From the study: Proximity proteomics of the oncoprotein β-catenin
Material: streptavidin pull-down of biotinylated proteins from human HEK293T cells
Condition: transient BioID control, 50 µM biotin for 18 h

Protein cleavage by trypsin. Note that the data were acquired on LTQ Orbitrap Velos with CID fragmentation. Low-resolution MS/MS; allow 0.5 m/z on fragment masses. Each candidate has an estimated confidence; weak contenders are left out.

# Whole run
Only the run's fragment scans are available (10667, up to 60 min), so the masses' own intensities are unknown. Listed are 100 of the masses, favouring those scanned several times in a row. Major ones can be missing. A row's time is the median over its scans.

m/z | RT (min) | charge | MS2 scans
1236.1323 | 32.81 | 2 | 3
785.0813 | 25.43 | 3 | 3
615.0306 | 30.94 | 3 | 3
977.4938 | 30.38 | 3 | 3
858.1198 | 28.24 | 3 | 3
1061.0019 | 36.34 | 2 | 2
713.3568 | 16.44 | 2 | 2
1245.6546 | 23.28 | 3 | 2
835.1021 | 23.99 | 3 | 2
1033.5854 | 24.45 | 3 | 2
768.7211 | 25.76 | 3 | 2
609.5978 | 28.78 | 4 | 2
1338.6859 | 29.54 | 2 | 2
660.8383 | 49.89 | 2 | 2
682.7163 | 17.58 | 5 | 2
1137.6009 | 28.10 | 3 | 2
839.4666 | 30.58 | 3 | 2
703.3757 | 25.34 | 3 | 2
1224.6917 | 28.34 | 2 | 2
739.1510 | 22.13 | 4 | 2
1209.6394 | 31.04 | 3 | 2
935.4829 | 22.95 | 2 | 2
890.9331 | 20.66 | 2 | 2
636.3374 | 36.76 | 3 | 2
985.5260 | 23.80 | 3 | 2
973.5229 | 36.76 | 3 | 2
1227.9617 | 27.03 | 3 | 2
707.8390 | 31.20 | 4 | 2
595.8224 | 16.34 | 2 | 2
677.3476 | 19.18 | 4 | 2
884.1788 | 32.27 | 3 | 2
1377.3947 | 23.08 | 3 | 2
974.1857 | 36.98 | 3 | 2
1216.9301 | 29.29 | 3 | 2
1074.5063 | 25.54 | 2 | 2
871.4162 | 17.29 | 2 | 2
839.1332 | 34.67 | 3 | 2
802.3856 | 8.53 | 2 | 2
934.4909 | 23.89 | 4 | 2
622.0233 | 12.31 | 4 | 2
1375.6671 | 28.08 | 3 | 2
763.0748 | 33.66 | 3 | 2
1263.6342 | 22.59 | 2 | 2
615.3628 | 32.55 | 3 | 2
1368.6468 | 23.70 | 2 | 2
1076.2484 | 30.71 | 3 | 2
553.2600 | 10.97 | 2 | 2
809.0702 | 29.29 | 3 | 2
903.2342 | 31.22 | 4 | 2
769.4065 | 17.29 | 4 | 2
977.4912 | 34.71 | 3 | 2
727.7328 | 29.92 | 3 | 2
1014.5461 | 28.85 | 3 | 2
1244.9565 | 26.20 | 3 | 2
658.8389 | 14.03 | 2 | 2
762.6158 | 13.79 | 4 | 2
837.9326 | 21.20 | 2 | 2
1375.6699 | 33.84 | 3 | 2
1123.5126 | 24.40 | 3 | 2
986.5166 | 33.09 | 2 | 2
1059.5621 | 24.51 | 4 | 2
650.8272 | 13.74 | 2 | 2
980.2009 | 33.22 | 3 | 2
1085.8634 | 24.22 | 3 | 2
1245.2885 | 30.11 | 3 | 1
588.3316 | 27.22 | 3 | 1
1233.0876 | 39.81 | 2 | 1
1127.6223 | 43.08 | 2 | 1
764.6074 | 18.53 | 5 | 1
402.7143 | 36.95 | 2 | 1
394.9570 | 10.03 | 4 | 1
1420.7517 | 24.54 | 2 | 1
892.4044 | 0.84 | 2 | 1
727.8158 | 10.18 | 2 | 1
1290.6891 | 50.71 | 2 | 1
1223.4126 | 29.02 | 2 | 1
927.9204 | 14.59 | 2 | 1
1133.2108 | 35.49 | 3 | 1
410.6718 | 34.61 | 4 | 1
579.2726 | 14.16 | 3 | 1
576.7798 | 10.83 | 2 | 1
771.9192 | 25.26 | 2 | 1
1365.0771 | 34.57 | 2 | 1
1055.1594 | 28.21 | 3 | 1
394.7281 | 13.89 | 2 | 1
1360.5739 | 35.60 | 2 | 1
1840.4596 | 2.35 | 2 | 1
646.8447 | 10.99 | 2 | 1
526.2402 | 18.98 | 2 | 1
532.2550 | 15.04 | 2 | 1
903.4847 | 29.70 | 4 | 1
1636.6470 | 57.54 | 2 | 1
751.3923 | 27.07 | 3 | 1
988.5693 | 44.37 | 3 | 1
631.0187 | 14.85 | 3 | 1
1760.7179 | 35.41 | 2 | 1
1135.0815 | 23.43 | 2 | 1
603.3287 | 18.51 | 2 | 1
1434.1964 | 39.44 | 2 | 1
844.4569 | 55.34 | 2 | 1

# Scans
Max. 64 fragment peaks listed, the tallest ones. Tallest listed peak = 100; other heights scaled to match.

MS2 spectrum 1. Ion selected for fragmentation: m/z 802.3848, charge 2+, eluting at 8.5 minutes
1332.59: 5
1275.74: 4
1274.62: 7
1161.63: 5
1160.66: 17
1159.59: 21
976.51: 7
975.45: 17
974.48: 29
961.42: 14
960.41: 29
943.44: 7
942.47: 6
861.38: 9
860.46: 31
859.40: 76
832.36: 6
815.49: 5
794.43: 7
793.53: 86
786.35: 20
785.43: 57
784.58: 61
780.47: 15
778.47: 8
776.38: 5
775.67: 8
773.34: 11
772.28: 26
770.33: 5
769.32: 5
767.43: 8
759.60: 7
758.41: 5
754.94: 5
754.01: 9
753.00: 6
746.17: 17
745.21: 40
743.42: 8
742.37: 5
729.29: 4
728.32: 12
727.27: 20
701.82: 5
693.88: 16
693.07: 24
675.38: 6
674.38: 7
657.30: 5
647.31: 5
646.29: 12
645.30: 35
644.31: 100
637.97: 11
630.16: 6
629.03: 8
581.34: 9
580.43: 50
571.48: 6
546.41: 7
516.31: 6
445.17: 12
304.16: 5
Marked peaks:
644.31	y(6)
772.28	y(7) +K
859.40	y(8) +S
974.48	y(9) +D
1159.59	y(11) +GK
580.43	y(11)^2
1274.62	y(12) +N(+0.98)
637.97	y(12)^2
701.82	y(13)^2 +Q
445.17	b(4)
745.21	b(7) +GKD
832.36	b(8) +S
960.41	b(9) +K
1332.59	b(13)
629.03	y(12)-18^2
727.27	b(7)-18
942.47	b(9)-18
943.44	b(9)-17
793.53	precursor-18^2
645.30	y(6) iso1
728.32	b(7)-18 iso1
746.17	b(7) iso1
773.34	y(7) iso1
860.46	y(8) iso1
961.42	b(9) iso1
975.45	y(9) iso1
1160.66	y(11) iso1
1275.74	y(12) iso1
Putative IDs:
* SNQN(+0.98)GKDSKPSSTPR: confident, 99%

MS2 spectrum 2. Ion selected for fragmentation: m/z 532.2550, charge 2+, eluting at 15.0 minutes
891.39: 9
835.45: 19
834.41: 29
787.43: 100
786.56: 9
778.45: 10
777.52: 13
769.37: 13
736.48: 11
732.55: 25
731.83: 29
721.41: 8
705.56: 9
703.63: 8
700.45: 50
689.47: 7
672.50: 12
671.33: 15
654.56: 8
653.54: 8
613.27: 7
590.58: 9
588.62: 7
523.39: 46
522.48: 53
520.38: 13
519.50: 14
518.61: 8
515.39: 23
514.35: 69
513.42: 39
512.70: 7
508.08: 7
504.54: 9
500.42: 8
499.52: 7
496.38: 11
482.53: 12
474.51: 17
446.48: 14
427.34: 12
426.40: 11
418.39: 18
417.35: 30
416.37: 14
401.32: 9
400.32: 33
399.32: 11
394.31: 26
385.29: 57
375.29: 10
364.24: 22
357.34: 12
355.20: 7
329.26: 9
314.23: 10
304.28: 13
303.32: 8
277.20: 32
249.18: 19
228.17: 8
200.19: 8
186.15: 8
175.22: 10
Marked peaks:
175.22	y(1) +R
304.28	y(2) +E
375.29	y(3) +A
700.45	y(6) +PEV
787.43	y(7) +S
394.31	y(7)^2
277.20	b(2) +FE
364.24	b(3) +S
689.47	b(6) +PEV
671.33	b(6)-18
249.18	a(2)
Putative IDs:
* FESPEVAER: confident, 99%

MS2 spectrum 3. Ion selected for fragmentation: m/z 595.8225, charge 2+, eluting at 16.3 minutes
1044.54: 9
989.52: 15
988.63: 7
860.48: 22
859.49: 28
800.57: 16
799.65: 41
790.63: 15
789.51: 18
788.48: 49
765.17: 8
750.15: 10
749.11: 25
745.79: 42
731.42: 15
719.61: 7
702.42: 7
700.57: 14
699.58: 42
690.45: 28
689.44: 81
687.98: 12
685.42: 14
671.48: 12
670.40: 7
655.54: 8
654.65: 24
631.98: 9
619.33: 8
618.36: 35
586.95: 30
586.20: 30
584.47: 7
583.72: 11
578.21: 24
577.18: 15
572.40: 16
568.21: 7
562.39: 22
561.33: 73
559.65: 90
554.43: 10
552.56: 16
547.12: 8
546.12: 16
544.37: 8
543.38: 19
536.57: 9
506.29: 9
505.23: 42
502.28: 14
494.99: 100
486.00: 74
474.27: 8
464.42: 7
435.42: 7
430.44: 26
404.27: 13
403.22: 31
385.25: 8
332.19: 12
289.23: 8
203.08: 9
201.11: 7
Marked peaks:
464.42	y(4)
561.33	y(5) +P
689.44	y(6) +K
788.48	y(7) +V
859.49	y(8) +A
430.44	y(8)^2
988.63	y(9) +E
494.99	y(9)^2
552.56	y(10)^2 +D
203.08	b(2) +SD
332.19	b(3) +E
403.22	b(4) +A
502.28	b(5) +V
1044.54	b(10)
474.27	a(5)
562.39	y(5) iso1
690.45	y(6) iso1
789.51	y(7) iso1
Putative IDs:
* SDEAVKPFGLK: confident, 99%

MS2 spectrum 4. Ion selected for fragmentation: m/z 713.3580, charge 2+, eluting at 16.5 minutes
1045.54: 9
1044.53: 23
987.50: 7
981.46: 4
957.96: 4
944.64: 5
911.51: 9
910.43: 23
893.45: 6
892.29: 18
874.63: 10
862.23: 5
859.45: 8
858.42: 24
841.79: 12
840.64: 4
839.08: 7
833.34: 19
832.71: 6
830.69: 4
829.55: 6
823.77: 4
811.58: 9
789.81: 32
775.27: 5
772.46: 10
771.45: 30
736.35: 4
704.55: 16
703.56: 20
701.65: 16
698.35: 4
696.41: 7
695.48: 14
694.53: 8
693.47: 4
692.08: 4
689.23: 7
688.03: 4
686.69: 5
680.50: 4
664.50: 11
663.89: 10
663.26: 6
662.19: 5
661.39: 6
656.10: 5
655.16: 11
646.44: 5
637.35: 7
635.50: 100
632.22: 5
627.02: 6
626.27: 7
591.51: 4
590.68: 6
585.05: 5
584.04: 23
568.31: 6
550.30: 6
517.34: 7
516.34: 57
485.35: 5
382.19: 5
Marked peaks:
516.34	y(4)
771.45	y(7) +PGT
858.42	y(8) +S
987.50	y(9) +E
1044.53	y(10) +G
635.50	y(13)^2 +PGA
663.89	y(14)^2 +G
382.19	b(5)
568.31	b(7) +GE
910.43	b(11)
550.30	b(7)-18
637.35	b(8)-18
517.34	y(4) iso1
772.46	y(7) iso1
859.45	y(8) iso1
911.51	b(11) iso1
1045.54	y(10) iso1
Putative IDs:
* VGPGAGESPGTPPFR: confident, 99%

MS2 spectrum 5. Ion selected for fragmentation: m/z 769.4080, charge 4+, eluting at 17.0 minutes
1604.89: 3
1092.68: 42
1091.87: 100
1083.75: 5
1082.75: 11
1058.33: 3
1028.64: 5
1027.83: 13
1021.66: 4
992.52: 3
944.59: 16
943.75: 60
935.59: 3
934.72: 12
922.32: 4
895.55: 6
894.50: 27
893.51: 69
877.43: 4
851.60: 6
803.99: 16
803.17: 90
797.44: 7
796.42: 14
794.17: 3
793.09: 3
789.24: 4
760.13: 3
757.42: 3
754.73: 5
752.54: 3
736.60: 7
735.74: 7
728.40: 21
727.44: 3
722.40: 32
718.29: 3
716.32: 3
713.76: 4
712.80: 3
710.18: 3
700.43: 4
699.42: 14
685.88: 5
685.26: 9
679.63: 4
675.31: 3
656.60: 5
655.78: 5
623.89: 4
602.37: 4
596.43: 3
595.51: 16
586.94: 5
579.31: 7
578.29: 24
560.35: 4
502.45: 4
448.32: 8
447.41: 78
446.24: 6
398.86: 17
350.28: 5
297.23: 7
Marked peaks:
446.24	y(4)
602.37	y(6) +GV
699.42	y(7) +P
350.28	y(7)^2
796.42	y(8) +P
398.86	y(8)^2
893.51	y(9) +P
447.41	y(9)^2
1021.66	y(10) +Q
595.51	y(12)^2 +PA
578.29	b(11)^2
656.60	b(12)^2 +R
1604.89	b(15) +PPV
803.17	b(15)^2
851.60	b(16)^2 +P
943.75	b(18)^2 +PS
1027.83	b(20)^2 +PA
1091.87	b(21)^2 +Q
728.40	b(21)^3
934.72	b(18)-18^2
1082.75	b(21)-18^2
700.43	y(7) iso1
797.44	y(8) iso1
894.50	y(9) iso1
Putative IDs:
* VSHYIINSSGPRPPVPPSPAQPPPGVSPSR: confident, 99%

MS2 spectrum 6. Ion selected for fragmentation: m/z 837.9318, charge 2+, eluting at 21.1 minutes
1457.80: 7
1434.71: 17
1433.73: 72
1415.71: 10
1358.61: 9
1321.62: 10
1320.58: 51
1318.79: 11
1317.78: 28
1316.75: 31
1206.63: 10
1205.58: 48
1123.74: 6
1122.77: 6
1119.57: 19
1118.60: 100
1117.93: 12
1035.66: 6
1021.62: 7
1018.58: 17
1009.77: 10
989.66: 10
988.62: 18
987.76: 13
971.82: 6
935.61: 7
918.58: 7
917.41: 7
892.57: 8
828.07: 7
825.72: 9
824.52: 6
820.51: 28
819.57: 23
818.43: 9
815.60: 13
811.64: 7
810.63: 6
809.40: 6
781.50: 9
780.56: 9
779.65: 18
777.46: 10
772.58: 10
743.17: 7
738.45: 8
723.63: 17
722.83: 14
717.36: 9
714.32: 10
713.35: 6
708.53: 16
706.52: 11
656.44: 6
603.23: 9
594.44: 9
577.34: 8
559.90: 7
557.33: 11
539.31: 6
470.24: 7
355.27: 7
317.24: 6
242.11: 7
Marked peaks:
317.24	y(3) +VAK
577.34	y(5) +FI
706.52	y(6) +E
777.46	y(7) +A
892.57	y(8) +D
1021.62	y(9) +E
1118.60	y(10) +P
559.90	y(10)^2
1205.58	y(11) +S
603.23	y(11)^2
1320.58	y(12) +D
1433.73	y(13) +L
717.36	y(13)^2
242.11	b(2) +LQ
355.27	b(3) +L
470.24	b(4) +D
557.33	b(5) +S
1358.61	b(12)
1457.80	b(13) +V
594.44	y(11)-18^2
1415.71	y(13)-18
708.53	y(13)-18^2
772.58	y(14)-18^2
539.31	b(5)-18
1119.57	y(10) iso1
1206.63	y(11) iso1
1321.62	y(12) iso1
1434.71	y(13) iso1
Putative IDs:
* LQLDSPEDAEFIVAK: confident, 99%

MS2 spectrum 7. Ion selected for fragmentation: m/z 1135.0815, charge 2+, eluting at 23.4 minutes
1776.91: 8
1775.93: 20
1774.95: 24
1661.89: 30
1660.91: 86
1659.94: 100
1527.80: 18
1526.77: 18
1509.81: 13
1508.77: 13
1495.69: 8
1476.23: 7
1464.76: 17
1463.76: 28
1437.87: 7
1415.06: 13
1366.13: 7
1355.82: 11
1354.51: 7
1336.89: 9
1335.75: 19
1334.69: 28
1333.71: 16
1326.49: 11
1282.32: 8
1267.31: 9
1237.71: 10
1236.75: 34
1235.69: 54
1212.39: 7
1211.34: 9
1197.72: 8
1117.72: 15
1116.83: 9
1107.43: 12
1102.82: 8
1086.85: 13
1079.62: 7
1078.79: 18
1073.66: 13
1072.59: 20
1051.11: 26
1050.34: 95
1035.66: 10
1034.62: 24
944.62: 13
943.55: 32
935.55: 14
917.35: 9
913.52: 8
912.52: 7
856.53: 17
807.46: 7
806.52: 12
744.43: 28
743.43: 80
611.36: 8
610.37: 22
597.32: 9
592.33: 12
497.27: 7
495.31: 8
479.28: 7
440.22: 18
Marked peaks:
743.43	y(6)
856.53	y(7) +L
943.55	y(8) +S
1072.59	y(9) +E
1235.69	y(10) +Y
1334.69	y(11) +V
1463.76	y(12) +E
1659.94	y(14) +PV
1774.95	y(15) +D
1050.34	y(19)^2
1078.79	y(20)^2 +G
495.31	b(6)
610.37	b(7) +D
806.52	b(9) +PV
935.55	b(10) +E
1034.62	b(11) +V
1197.72	b(12) +Y
1526.77	b(15) +ESL
592.33	b(7)-18
1508.77	b(15)-18
611.36	b(7) iso1
744.43	y(6) iso1
807.46	b(9) iso1
944.62	y(8) iso1
1035.66	b(11) iso1
1073.66	y(9) iso1
1236.75	y(10) iso1
1335.75	y(11) iso1
1464.76	y(12) iso1
1527.80	b(15) iso1
1660.91	y(14) iso1
1775.93	y(15) iso1
Putative IDs:
* LGPGGLDPVEVYESLPEELQK: confident, 99%

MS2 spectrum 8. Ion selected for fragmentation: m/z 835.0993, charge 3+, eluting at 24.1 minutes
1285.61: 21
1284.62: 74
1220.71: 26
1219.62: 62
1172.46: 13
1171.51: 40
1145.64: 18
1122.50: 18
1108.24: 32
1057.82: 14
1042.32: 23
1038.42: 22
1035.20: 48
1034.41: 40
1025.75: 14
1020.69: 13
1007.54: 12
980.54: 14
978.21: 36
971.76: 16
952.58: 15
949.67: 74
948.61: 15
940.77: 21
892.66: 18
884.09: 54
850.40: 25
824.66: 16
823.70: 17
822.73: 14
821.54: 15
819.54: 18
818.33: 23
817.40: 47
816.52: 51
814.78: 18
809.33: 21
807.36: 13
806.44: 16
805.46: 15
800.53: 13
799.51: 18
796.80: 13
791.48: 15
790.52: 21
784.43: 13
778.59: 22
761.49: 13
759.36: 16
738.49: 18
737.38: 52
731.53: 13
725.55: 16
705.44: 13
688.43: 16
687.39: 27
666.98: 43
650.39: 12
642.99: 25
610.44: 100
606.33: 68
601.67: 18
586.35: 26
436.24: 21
Marked peaks:
436.24	y(3) +FNR
606.33	y(5) +GL
737.38	y(6) +M
850.40	y(7) +L
1122.50	y(10) +SGQ
1219.62	y(11) +P
610.44	y(11)^2
666.98	y(12)^2 +L
731.53	y(13)^2 +E
1042.32	b(9)
1171.51	b(10) +E
586.35	b(10)^2
1284.62	b(11) +L
642.99	b(11)^2
884.09	b(16)^2
949.67	b(17)^2 +M
978.21	b(18)^2 +G
1034.41	b(19)^2 +L
1108.24	b(20)^2 +F
738.49	y(6) iso1
1172.46	b(10) iso1
1220.71	y(11) iso1
1285.61	b(11) iso1
Putative IDs:
* SVDQLEKEIELPSGQLMGLFNR: confident, 99%

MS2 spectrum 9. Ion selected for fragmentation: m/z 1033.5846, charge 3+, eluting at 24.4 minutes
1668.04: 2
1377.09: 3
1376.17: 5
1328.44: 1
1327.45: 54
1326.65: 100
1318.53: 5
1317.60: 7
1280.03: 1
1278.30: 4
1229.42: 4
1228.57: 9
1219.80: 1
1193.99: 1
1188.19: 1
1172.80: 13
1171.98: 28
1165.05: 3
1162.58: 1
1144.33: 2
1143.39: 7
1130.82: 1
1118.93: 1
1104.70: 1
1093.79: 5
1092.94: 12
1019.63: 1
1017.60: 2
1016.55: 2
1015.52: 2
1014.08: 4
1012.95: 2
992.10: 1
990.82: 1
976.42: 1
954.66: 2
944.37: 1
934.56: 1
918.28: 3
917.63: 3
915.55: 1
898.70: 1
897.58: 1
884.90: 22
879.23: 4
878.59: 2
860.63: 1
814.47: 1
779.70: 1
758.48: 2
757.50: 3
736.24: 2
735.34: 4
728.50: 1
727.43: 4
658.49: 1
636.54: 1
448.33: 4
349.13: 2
Marked peaks:
727.43	y(7)
1092.94	y(21)^2
1143.39	y(22)^2 +T
1171.98	y(23)^2 +G
1228.57	y(24)^2 +L
1326.65	y(26)^2 +PV
884.90	y(26)^3
1376.17	y(27)^2 +V
917.63	y(27)^3
349.13	b(3) +GYQ
448.33	b(4) +V
757.50	b(7) +PVL
728.50	y(7) iso1
758.48	b(7) iso1
Putative IDs:
* GYQVPVLGTPSLLGQSLLHGQLIPTTGPVR: fairly confident, 90%

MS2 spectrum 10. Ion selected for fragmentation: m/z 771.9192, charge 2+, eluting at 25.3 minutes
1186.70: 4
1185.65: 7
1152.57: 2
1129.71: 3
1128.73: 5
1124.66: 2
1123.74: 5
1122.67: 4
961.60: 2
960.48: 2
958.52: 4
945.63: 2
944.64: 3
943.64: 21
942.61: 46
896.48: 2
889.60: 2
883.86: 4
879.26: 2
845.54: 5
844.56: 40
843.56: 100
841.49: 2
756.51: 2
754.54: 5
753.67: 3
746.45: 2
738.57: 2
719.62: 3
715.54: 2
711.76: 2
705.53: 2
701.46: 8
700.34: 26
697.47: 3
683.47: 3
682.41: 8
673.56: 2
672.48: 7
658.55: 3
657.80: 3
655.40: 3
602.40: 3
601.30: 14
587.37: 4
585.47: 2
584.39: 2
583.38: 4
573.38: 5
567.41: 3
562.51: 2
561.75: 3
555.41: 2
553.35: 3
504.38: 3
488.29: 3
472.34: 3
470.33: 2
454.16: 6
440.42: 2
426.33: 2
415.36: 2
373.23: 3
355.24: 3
Marked peaks:
504.38	y(4)
746.45	y(6) +LE
843.56	y(7) +P
942.61	y(8) +V
1128.73	y(9) +W
1185.65	y(10) +G
415.36	b(4)
601.30	b(5) +W
700.34	b(6) +V
1152.57	b(10)
373.23	y(3)-18
583.38	b(5)-18
682.41	b(6)-18
573.38	a(5)
602.40	b(5) iso1
683.47	b(6)-18 iso1
701.46	b(6) iso1
844.56	y(7) iso1
943.64	y(8) iso1
1129.71	y(9) iso1
1186.70	y(10) iso1
Putative IDs:
* LDEGWVPLEIMIK: fairly confident, 90%

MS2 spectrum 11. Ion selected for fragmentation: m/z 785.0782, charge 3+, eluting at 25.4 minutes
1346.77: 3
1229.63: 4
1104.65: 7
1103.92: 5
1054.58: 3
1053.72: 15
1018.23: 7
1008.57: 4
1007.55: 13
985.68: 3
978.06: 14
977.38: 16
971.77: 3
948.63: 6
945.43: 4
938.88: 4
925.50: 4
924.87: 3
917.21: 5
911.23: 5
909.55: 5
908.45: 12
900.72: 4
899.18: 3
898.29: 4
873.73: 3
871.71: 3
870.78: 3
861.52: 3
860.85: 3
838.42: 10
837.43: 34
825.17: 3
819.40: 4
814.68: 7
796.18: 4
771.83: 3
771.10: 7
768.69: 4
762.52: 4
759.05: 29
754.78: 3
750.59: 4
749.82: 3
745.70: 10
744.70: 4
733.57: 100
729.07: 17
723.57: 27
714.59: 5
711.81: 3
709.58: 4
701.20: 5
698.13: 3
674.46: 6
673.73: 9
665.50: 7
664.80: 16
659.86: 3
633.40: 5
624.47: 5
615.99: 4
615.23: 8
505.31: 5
Marked peaks:
505.31	y(4)
633.40	y(5) +Q
837.43	y(7) +GF
908.45	y(8) +A
1007.55	y(9) +V
624.47	b(11)^2
1346.77	b(12) +V
673.73	b(12)^2
723.57	b(13)^2 +V
759.05	b(14)^2 +A
1053.72	b(19)^2
819.40	y(7)-18
664.80	b(12)-18^2
838.42	y(7) iso1
909.55	y(8) iso1
1008.57	y(9) iso1
Putative IDs:
* GVQYLNEIKDSVVAGFQWATK: confident, 99%

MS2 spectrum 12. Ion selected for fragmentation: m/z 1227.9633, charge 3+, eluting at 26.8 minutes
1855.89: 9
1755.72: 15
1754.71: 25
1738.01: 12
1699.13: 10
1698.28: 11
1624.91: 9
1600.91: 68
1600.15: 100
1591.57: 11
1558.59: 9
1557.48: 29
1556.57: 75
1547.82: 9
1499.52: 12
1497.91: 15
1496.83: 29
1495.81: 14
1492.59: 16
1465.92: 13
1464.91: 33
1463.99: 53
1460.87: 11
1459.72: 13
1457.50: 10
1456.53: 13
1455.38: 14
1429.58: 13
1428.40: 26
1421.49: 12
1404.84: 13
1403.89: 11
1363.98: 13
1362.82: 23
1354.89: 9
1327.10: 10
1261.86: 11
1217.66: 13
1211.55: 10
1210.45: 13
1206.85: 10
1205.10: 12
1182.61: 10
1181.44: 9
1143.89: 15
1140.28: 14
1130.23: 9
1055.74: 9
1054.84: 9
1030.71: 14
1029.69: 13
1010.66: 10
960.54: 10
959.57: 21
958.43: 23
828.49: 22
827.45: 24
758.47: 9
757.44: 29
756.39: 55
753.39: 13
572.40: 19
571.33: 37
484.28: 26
Marked peaks:
484.28	y(4)
571.33	y(5) +S
756.39	y(7) +GQ
827.45	y(8) +A
958.43	y(9) +M
1217.66	y(12) +GMA
1029.69	y(22)^2
753.39	b(8)
1182.61	b(12)
1624.91	b(17)
1738.01	b(18) +L
1140.28	b(25)^2
1261.86	b(28)^2 +DAG
1327.10	b(29)^2 +M
1362.82	b(30)^2 +A
1428.40	b(31)^2 +M
1463.99	b(32)^2 +A
1556.57	b(34)^2 +GQ
1600.15	b(35)^2 +S
1855.89	y(20)-18
1010.66	b(22)-18^2
757.44	y(7) iso1
Putative IDs:
* AQAALQAVN(+0.98)SVQSGNLALAASAAAVDAGMAMAGQSPVLR: tentative, 45%
* AQAALQAVNSVQSGN(+0.98)LALAASAAAVDAGMAMAGQSPVLR: doubtful, 20%
* AQAALQAVNSVQ(+0.98)SGNLALAASAAAVDAGMAMAGQSPVLR: doubtful, 10%
* something unlisted: doubtful, 25%
Too few site-determining ions to place the modification firmly.

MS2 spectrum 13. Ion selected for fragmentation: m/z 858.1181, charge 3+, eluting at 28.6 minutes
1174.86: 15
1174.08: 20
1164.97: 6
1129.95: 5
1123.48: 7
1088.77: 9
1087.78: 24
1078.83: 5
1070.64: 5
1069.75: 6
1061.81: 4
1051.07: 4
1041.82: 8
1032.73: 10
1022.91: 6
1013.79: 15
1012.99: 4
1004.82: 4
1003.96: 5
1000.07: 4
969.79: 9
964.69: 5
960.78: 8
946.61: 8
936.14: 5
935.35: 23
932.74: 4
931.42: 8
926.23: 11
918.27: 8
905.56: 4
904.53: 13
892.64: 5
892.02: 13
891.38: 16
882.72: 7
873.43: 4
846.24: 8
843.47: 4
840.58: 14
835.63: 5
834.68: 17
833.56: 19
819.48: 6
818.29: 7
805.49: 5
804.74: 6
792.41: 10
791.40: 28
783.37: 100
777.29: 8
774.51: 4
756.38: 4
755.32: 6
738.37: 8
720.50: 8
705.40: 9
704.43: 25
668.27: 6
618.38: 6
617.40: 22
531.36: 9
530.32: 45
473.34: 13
Marked peaks:
473.34	y(4)
530.32	y(5) +G
617.40	y(6) +S
704.43	y(7) +S
791.40	y(8) +S
904.53	y(9) +L
1032.73	y(10) +Q
918.27	y(16)^2
1087.78	y(19)^2 +PEL
1174.08	y(21)^2 +TA
964.69	b(9)
935.35	b(16)^2
720.50	b(7)-18
833.56	b(8)-18
926.23	b(16)-18^2
969.79	b(17)-18^2
1041.82	b(19)-18^2
531.36	y(5) iso1
618.38	y(6) iso1
705.40	y(7) iso1
792.41	y(8) iso1
905.56	y(9) iso1
Putative IDs:
* LLTAPELILDQWFQLSSSGPNSR: confident, 99%

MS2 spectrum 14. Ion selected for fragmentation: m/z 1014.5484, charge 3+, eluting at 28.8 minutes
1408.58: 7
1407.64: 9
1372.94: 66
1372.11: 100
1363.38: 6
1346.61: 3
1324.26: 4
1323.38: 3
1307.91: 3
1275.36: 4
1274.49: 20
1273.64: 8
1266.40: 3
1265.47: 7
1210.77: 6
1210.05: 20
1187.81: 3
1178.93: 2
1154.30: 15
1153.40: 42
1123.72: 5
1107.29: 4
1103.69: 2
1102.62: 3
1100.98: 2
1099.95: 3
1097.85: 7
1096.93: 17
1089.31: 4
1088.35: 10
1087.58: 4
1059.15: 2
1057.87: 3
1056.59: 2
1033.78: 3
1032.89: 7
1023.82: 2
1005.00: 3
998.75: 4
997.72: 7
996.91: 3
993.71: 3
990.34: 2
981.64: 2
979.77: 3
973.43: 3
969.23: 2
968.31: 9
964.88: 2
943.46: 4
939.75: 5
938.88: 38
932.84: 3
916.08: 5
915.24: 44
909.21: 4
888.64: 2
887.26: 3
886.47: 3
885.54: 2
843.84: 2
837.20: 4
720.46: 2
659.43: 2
Marked peaks:
659.43	y(6)
888.64	y(8) +TK
1102.62	y(10) +VD
1346.61	y(12) +ED
968.31	y(17)^2
1096.93	y(19)^2 +QE
1153.40	y(20)^2 +L
1210.05	y(21)^2 +I
1273.64	y(22)^2 +Q
1323.38	y(23)^2 +V
1372.11	y(24)^2 +P
915.24	y(24)^3
1407.64	y(25)^2 +A
938.88	y(25)^3
1103.69	y(10) iso1
Putative IDs:
* NNAPVQILQEYVNLVEDVDTKLNLATK: fairly confident, 90%

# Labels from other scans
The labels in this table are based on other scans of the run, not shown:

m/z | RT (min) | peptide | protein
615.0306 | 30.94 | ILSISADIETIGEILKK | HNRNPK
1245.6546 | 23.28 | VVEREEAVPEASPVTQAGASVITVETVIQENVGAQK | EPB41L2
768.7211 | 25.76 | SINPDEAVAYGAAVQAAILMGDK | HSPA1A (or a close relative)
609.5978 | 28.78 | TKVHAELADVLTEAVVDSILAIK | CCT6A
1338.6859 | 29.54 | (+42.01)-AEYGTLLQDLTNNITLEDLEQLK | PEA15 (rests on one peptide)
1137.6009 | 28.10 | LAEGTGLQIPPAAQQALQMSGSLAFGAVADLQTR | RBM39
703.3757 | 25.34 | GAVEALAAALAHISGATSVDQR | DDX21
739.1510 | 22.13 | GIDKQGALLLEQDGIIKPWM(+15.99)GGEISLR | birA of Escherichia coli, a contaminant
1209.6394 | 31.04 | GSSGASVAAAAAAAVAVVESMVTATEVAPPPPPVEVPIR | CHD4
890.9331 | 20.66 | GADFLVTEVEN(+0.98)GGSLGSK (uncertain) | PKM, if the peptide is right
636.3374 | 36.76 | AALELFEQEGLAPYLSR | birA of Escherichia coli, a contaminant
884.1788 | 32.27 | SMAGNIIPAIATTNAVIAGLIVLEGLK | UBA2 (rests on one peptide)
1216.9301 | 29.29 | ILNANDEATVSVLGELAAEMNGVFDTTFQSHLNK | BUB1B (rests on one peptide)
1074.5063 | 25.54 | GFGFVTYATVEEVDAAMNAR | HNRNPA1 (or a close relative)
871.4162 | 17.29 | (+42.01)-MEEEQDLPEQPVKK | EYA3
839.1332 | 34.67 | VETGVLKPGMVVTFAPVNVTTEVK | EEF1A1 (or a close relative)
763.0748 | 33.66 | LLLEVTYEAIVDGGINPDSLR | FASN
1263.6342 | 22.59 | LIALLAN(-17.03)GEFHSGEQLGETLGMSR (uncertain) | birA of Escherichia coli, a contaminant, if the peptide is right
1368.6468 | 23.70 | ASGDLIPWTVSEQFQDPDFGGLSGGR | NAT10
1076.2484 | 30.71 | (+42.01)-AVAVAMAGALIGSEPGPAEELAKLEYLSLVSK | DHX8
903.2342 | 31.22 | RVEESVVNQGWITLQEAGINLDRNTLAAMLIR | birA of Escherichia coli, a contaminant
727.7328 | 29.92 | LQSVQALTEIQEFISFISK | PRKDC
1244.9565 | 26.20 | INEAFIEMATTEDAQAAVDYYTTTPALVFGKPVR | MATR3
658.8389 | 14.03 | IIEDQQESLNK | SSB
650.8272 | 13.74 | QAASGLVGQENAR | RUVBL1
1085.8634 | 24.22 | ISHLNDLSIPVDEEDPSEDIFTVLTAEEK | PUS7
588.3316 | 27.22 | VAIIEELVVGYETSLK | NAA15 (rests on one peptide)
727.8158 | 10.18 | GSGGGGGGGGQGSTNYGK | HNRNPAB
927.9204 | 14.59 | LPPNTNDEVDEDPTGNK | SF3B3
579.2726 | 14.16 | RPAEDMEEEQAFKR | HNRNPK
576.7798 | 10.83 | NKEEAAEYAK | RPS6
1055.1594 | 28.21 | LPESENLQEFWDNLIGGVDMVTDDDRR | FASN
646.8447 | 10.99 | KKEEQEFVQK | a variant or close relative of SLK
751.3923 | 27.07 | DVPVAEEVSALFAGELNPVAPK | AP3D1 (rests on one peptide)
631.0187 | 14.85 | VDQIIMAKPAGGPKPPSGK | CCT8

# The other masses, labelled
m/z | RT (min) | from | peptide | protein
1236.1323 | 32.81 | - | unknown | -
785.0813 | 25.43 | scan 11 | GVQYLNEIKDSVVAGFQWATK | EEF2
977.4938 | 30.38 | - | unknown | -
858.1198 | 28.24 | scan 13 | LLTAPELILDQWFQLSSSGPNSR | ESYT1
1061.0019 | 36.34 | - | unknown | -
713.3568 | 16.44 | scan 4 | VGPGAGESPGTPPFR | GEMIN5
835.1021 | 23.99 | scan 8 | SVDQLEKEIELPSGQLMGLFNR | NAT10
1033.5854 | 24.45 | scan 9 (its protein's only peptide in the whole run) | GYQVPVLGTPSLLGQSLLHGQLIPTTGPVR | RBBP6 (rests on one peptide)
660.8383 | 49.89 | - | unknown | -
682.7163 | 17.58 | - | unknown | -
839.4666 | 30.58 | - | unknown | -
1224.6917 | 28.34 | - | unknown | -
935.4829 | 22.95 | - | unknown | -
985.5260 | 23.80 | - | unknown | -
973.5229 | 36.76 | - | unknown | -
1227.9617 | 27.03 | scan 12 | AQAALQAVN(+0.98)SVQSGNLALAASAAAVDAGMAMAGQSPVLR (only a guess) | PTBP1, if the peptide is right
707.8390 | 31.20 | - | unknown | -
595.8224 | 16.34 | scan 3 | SDEAVKPFGLK | FASN
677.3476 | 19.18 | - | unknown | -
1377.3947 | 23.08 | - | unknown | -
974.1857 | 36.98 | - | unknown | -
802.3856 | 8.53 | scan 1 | SNQN(+0.98)GKDSKPSSTPR | NPM1
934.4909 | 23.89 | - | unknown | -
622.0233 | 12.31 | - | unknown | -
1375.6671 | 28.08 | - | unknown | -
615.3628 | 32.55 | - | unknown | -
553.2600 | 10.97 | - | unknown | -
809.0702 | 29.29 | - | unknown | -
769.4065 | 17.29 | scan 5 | VSHYIINSSGPRPPVPPSPAQPPPGVSPSR | CRK
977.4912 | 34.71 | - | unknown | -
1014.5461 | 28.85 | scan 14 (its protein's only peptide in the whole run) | NNAPVQILQEYVNLVEDVDTKLNLATK | VIPAS39 (rests on one peptide)
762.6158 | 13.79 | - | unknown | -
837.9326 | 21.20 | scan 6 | LQLDSPEDAEFIVAK | PSMD3
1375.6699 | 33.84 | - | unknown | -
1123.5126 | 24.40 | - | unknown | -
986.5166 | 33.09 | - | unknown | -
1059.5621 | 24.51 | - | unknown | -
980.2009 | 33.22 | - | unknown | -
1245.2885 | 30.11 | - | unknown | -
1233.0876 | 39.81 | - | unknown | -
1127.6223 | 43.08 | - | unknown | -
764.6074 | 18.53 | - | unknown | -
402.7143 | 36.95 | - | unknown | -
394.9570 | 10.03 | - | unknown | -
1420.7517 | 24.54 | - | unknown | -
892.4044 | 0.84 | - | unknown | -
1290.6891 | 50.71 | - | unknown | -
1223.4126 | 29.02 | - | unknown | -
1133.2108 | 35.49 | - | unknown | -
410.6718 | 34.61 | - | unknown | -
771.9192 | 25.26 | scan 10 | LDEGWVPLEIMIK | SSB
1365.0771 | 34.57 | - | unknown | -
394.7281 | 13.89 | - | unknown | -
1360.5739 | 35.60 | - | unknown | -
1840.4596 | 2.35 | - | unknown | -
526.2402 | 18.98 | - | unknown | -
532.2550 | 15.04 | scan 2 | FESPEVAER | HNRNPM
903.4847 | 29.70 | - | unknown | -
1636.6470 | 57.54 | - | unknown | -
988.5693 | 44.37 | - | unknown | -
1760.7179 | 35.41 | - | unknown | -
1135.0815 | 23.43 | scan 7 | LGPGGLDPVEVYESLPEELQK | CDC37
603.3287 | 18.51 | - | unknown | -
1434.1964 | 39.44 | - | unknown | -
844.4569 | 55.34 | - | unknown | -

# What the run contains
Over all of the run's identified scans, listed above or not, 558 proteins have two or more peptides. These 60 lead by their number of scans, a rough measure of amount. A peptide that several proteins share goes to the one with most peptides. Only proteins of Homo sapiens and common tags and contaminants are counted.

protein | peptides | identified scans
Bifunctional ligase/repressor BirA (birA, P06709, Escherichia coli), a common contaminant | 55 | 492
Fatty acid synthase (FASN, P49327) | 83 | 137
T-complex protein 1 subunit theta (CCT8, P50990) | 42 | 61
Heat shock 70 kDa protein 1A (HSPA1A, P0DMV8) | 28 | 43
Nucleophosmin (NPM1, P06748) | 16 | 43
Elongation factor 1-alpha 1 (EEF1A1, P68104) (or a close relative) | 20 | 41
Endoplasmic reticulum chaperone BiP (HSPA5, P11021) | 30 | 39
Poly [ADP-ribose] polymerase 1 (PARP1, P09874) | 27 | 36
Eukaryotic translation initiation factor 4B (EIF4B, P23588) | 28 | 35
Non-POU domain-containing octamer-binding protein (NONO, Q15233) | 22 | 34
Heat shock cognate 71 kDa protein (HSPA8, P11142) | 21 | 34
Heterogeneous nuclear ribonucleoprotein K (HNRNPK, P61978) | 19 | 33
Tubulin alpha-1B chain (TUBA1B, P68363) (or a close relative) | 19 | 33
Splicing factor, proline- and glutamine-rich (SFPQ, P23246) | 23 | 32
SERPINE1 mRNA-binding protein 1 (SERBP1, Q8NC51) | 21 | 32
Albumin (ALB, P02768) | 5 | 31
Streptavidin (P22629, Streptomyces avidinii), a common contaminant | 4 | 31
Heterogeneous nuclear ribonucleoproteins A2/B1 (HNRNPA2B1, P22626) | 18 | 30
Src substrate cortactin (CTTN, Q14247) | 22 | 29
Splicing factor 3B subunit 1 (SF3B1, O75533) | 21 | 26
Talin-1 (TLN1, Q9Y490) | 21 | 26
Heterogeneous nuclear ribonucleoprotein U (HNRNPU, Q00839) | 20 | 26
Myosin-9 (MYH9, P35579) | 19 | 22
Heterogeneous nuclear ribonucleoprotein A1 (HNRNPA1, P09651) | 15 | 21
Elongation factor 2 (EEF2, P13639) | 14 | 21
Signal recognition particle subunit SRP68 (SRP68, Q9UHB9) | 17 | 20
Cold shock domain-containing protein E1 (CSDE1, O75534) | 16 | 20
Filamin-A (FLNA, P21333) | 16 | 20
Alpha-enolase (ENO1, P06733) | 16 | 20
Nuclear autoantigenic sperm protein (NASP, P49321) | 16 | 20
Vimentin (VIM, P08670) | 17 | 19
Probable ATP-dependent RNA helicase DDX5 (DDX5, P17844) | 15 | 19
Nucleolin (NCL, P19338) | 15 | 19
Eukaryotic translation initiation factor 5 (EIF5, P55010) | 15 | 19
TIP41-like protein (TIPRL, O75663) | 15 | 19
Heat shock protein HSP 90-beta (HSP90AB1, P08238) | 15 | 18
Peroxiredoxin-1 (PRDX1, Q06830) | 15 | 18
Calcyclin-binding protein (CACYBP, Q9HB71) | 13 | 18
Phosphoglycerate mutase 1 (PGAM1, P18669) | 13 | 18
Lamina-associated polypeptide 2, isoforms beta/gamma (TMPO, P42167) | 15 | 17
Vigilin (HDLBP, Q00341) | 15 | 17
Nuclear migration protein nudC (NUDC, Q9Y266) | 15 | 17
ATP-dependent RNA helicase A (DHX9, Q08211) | 15 | 16
Staphylococcal nuclease domain-containing protein 1 (SND1, Q7KZF4) | 14 | 16
RuvB-like 1 (RUVBL1, Q9Y265) | 14 | 16
Stathmin (STMN1, P16949) | 14 | 16
Stalled ribosome sensor GCN1 (GCN1, Q92616) | 11 | 16
Poly(rC)-binding protein 1 (PCBP1, Q15365) | 6 | 16
Heterogeneous nuclear ribonucleoprotein R (HNRNPR, O43390) | 14 | 15
Ubiquitin-associated protein 2-like (UBAP2L, Q14157) | 12 | 15
Coatomer subunit gamma-2 (COPG2, Q9UBF2) | 12 | 15
28 kDa heat- and acid-stable phosphoprotein (PDAP1, Q13442) | 12 | 15
Eukaryotic translation initiation factor 2A (EIF2A, Q9BY44) | 12 | 15
ATP-dependent RNA helicase DDX3X (DDX3X, O00571) | 13 | 14
T-complex protein 1 subunit alpha (TCP1, P17987) | 13 | 14
Double-strand break repair protein MRE11 (MRE11, P49959) | 12 | 14
RuvB-like 2 (RUVBL2, Q9Y230) | 12 | 14
Histone H2A.J (H2AJ, Q9BTM1) (or a close relative) | 11 | 14
Bifunctional phosphoribosylaminoimidazole carboxylase/phosphoribosylaminoimidazole succinocarboxamide synthetase (PAICS, P22234) | 11 | 14
PEST proteolytic signal-containing nuclear protein (PCNP, Q8WW12) | 10 | 14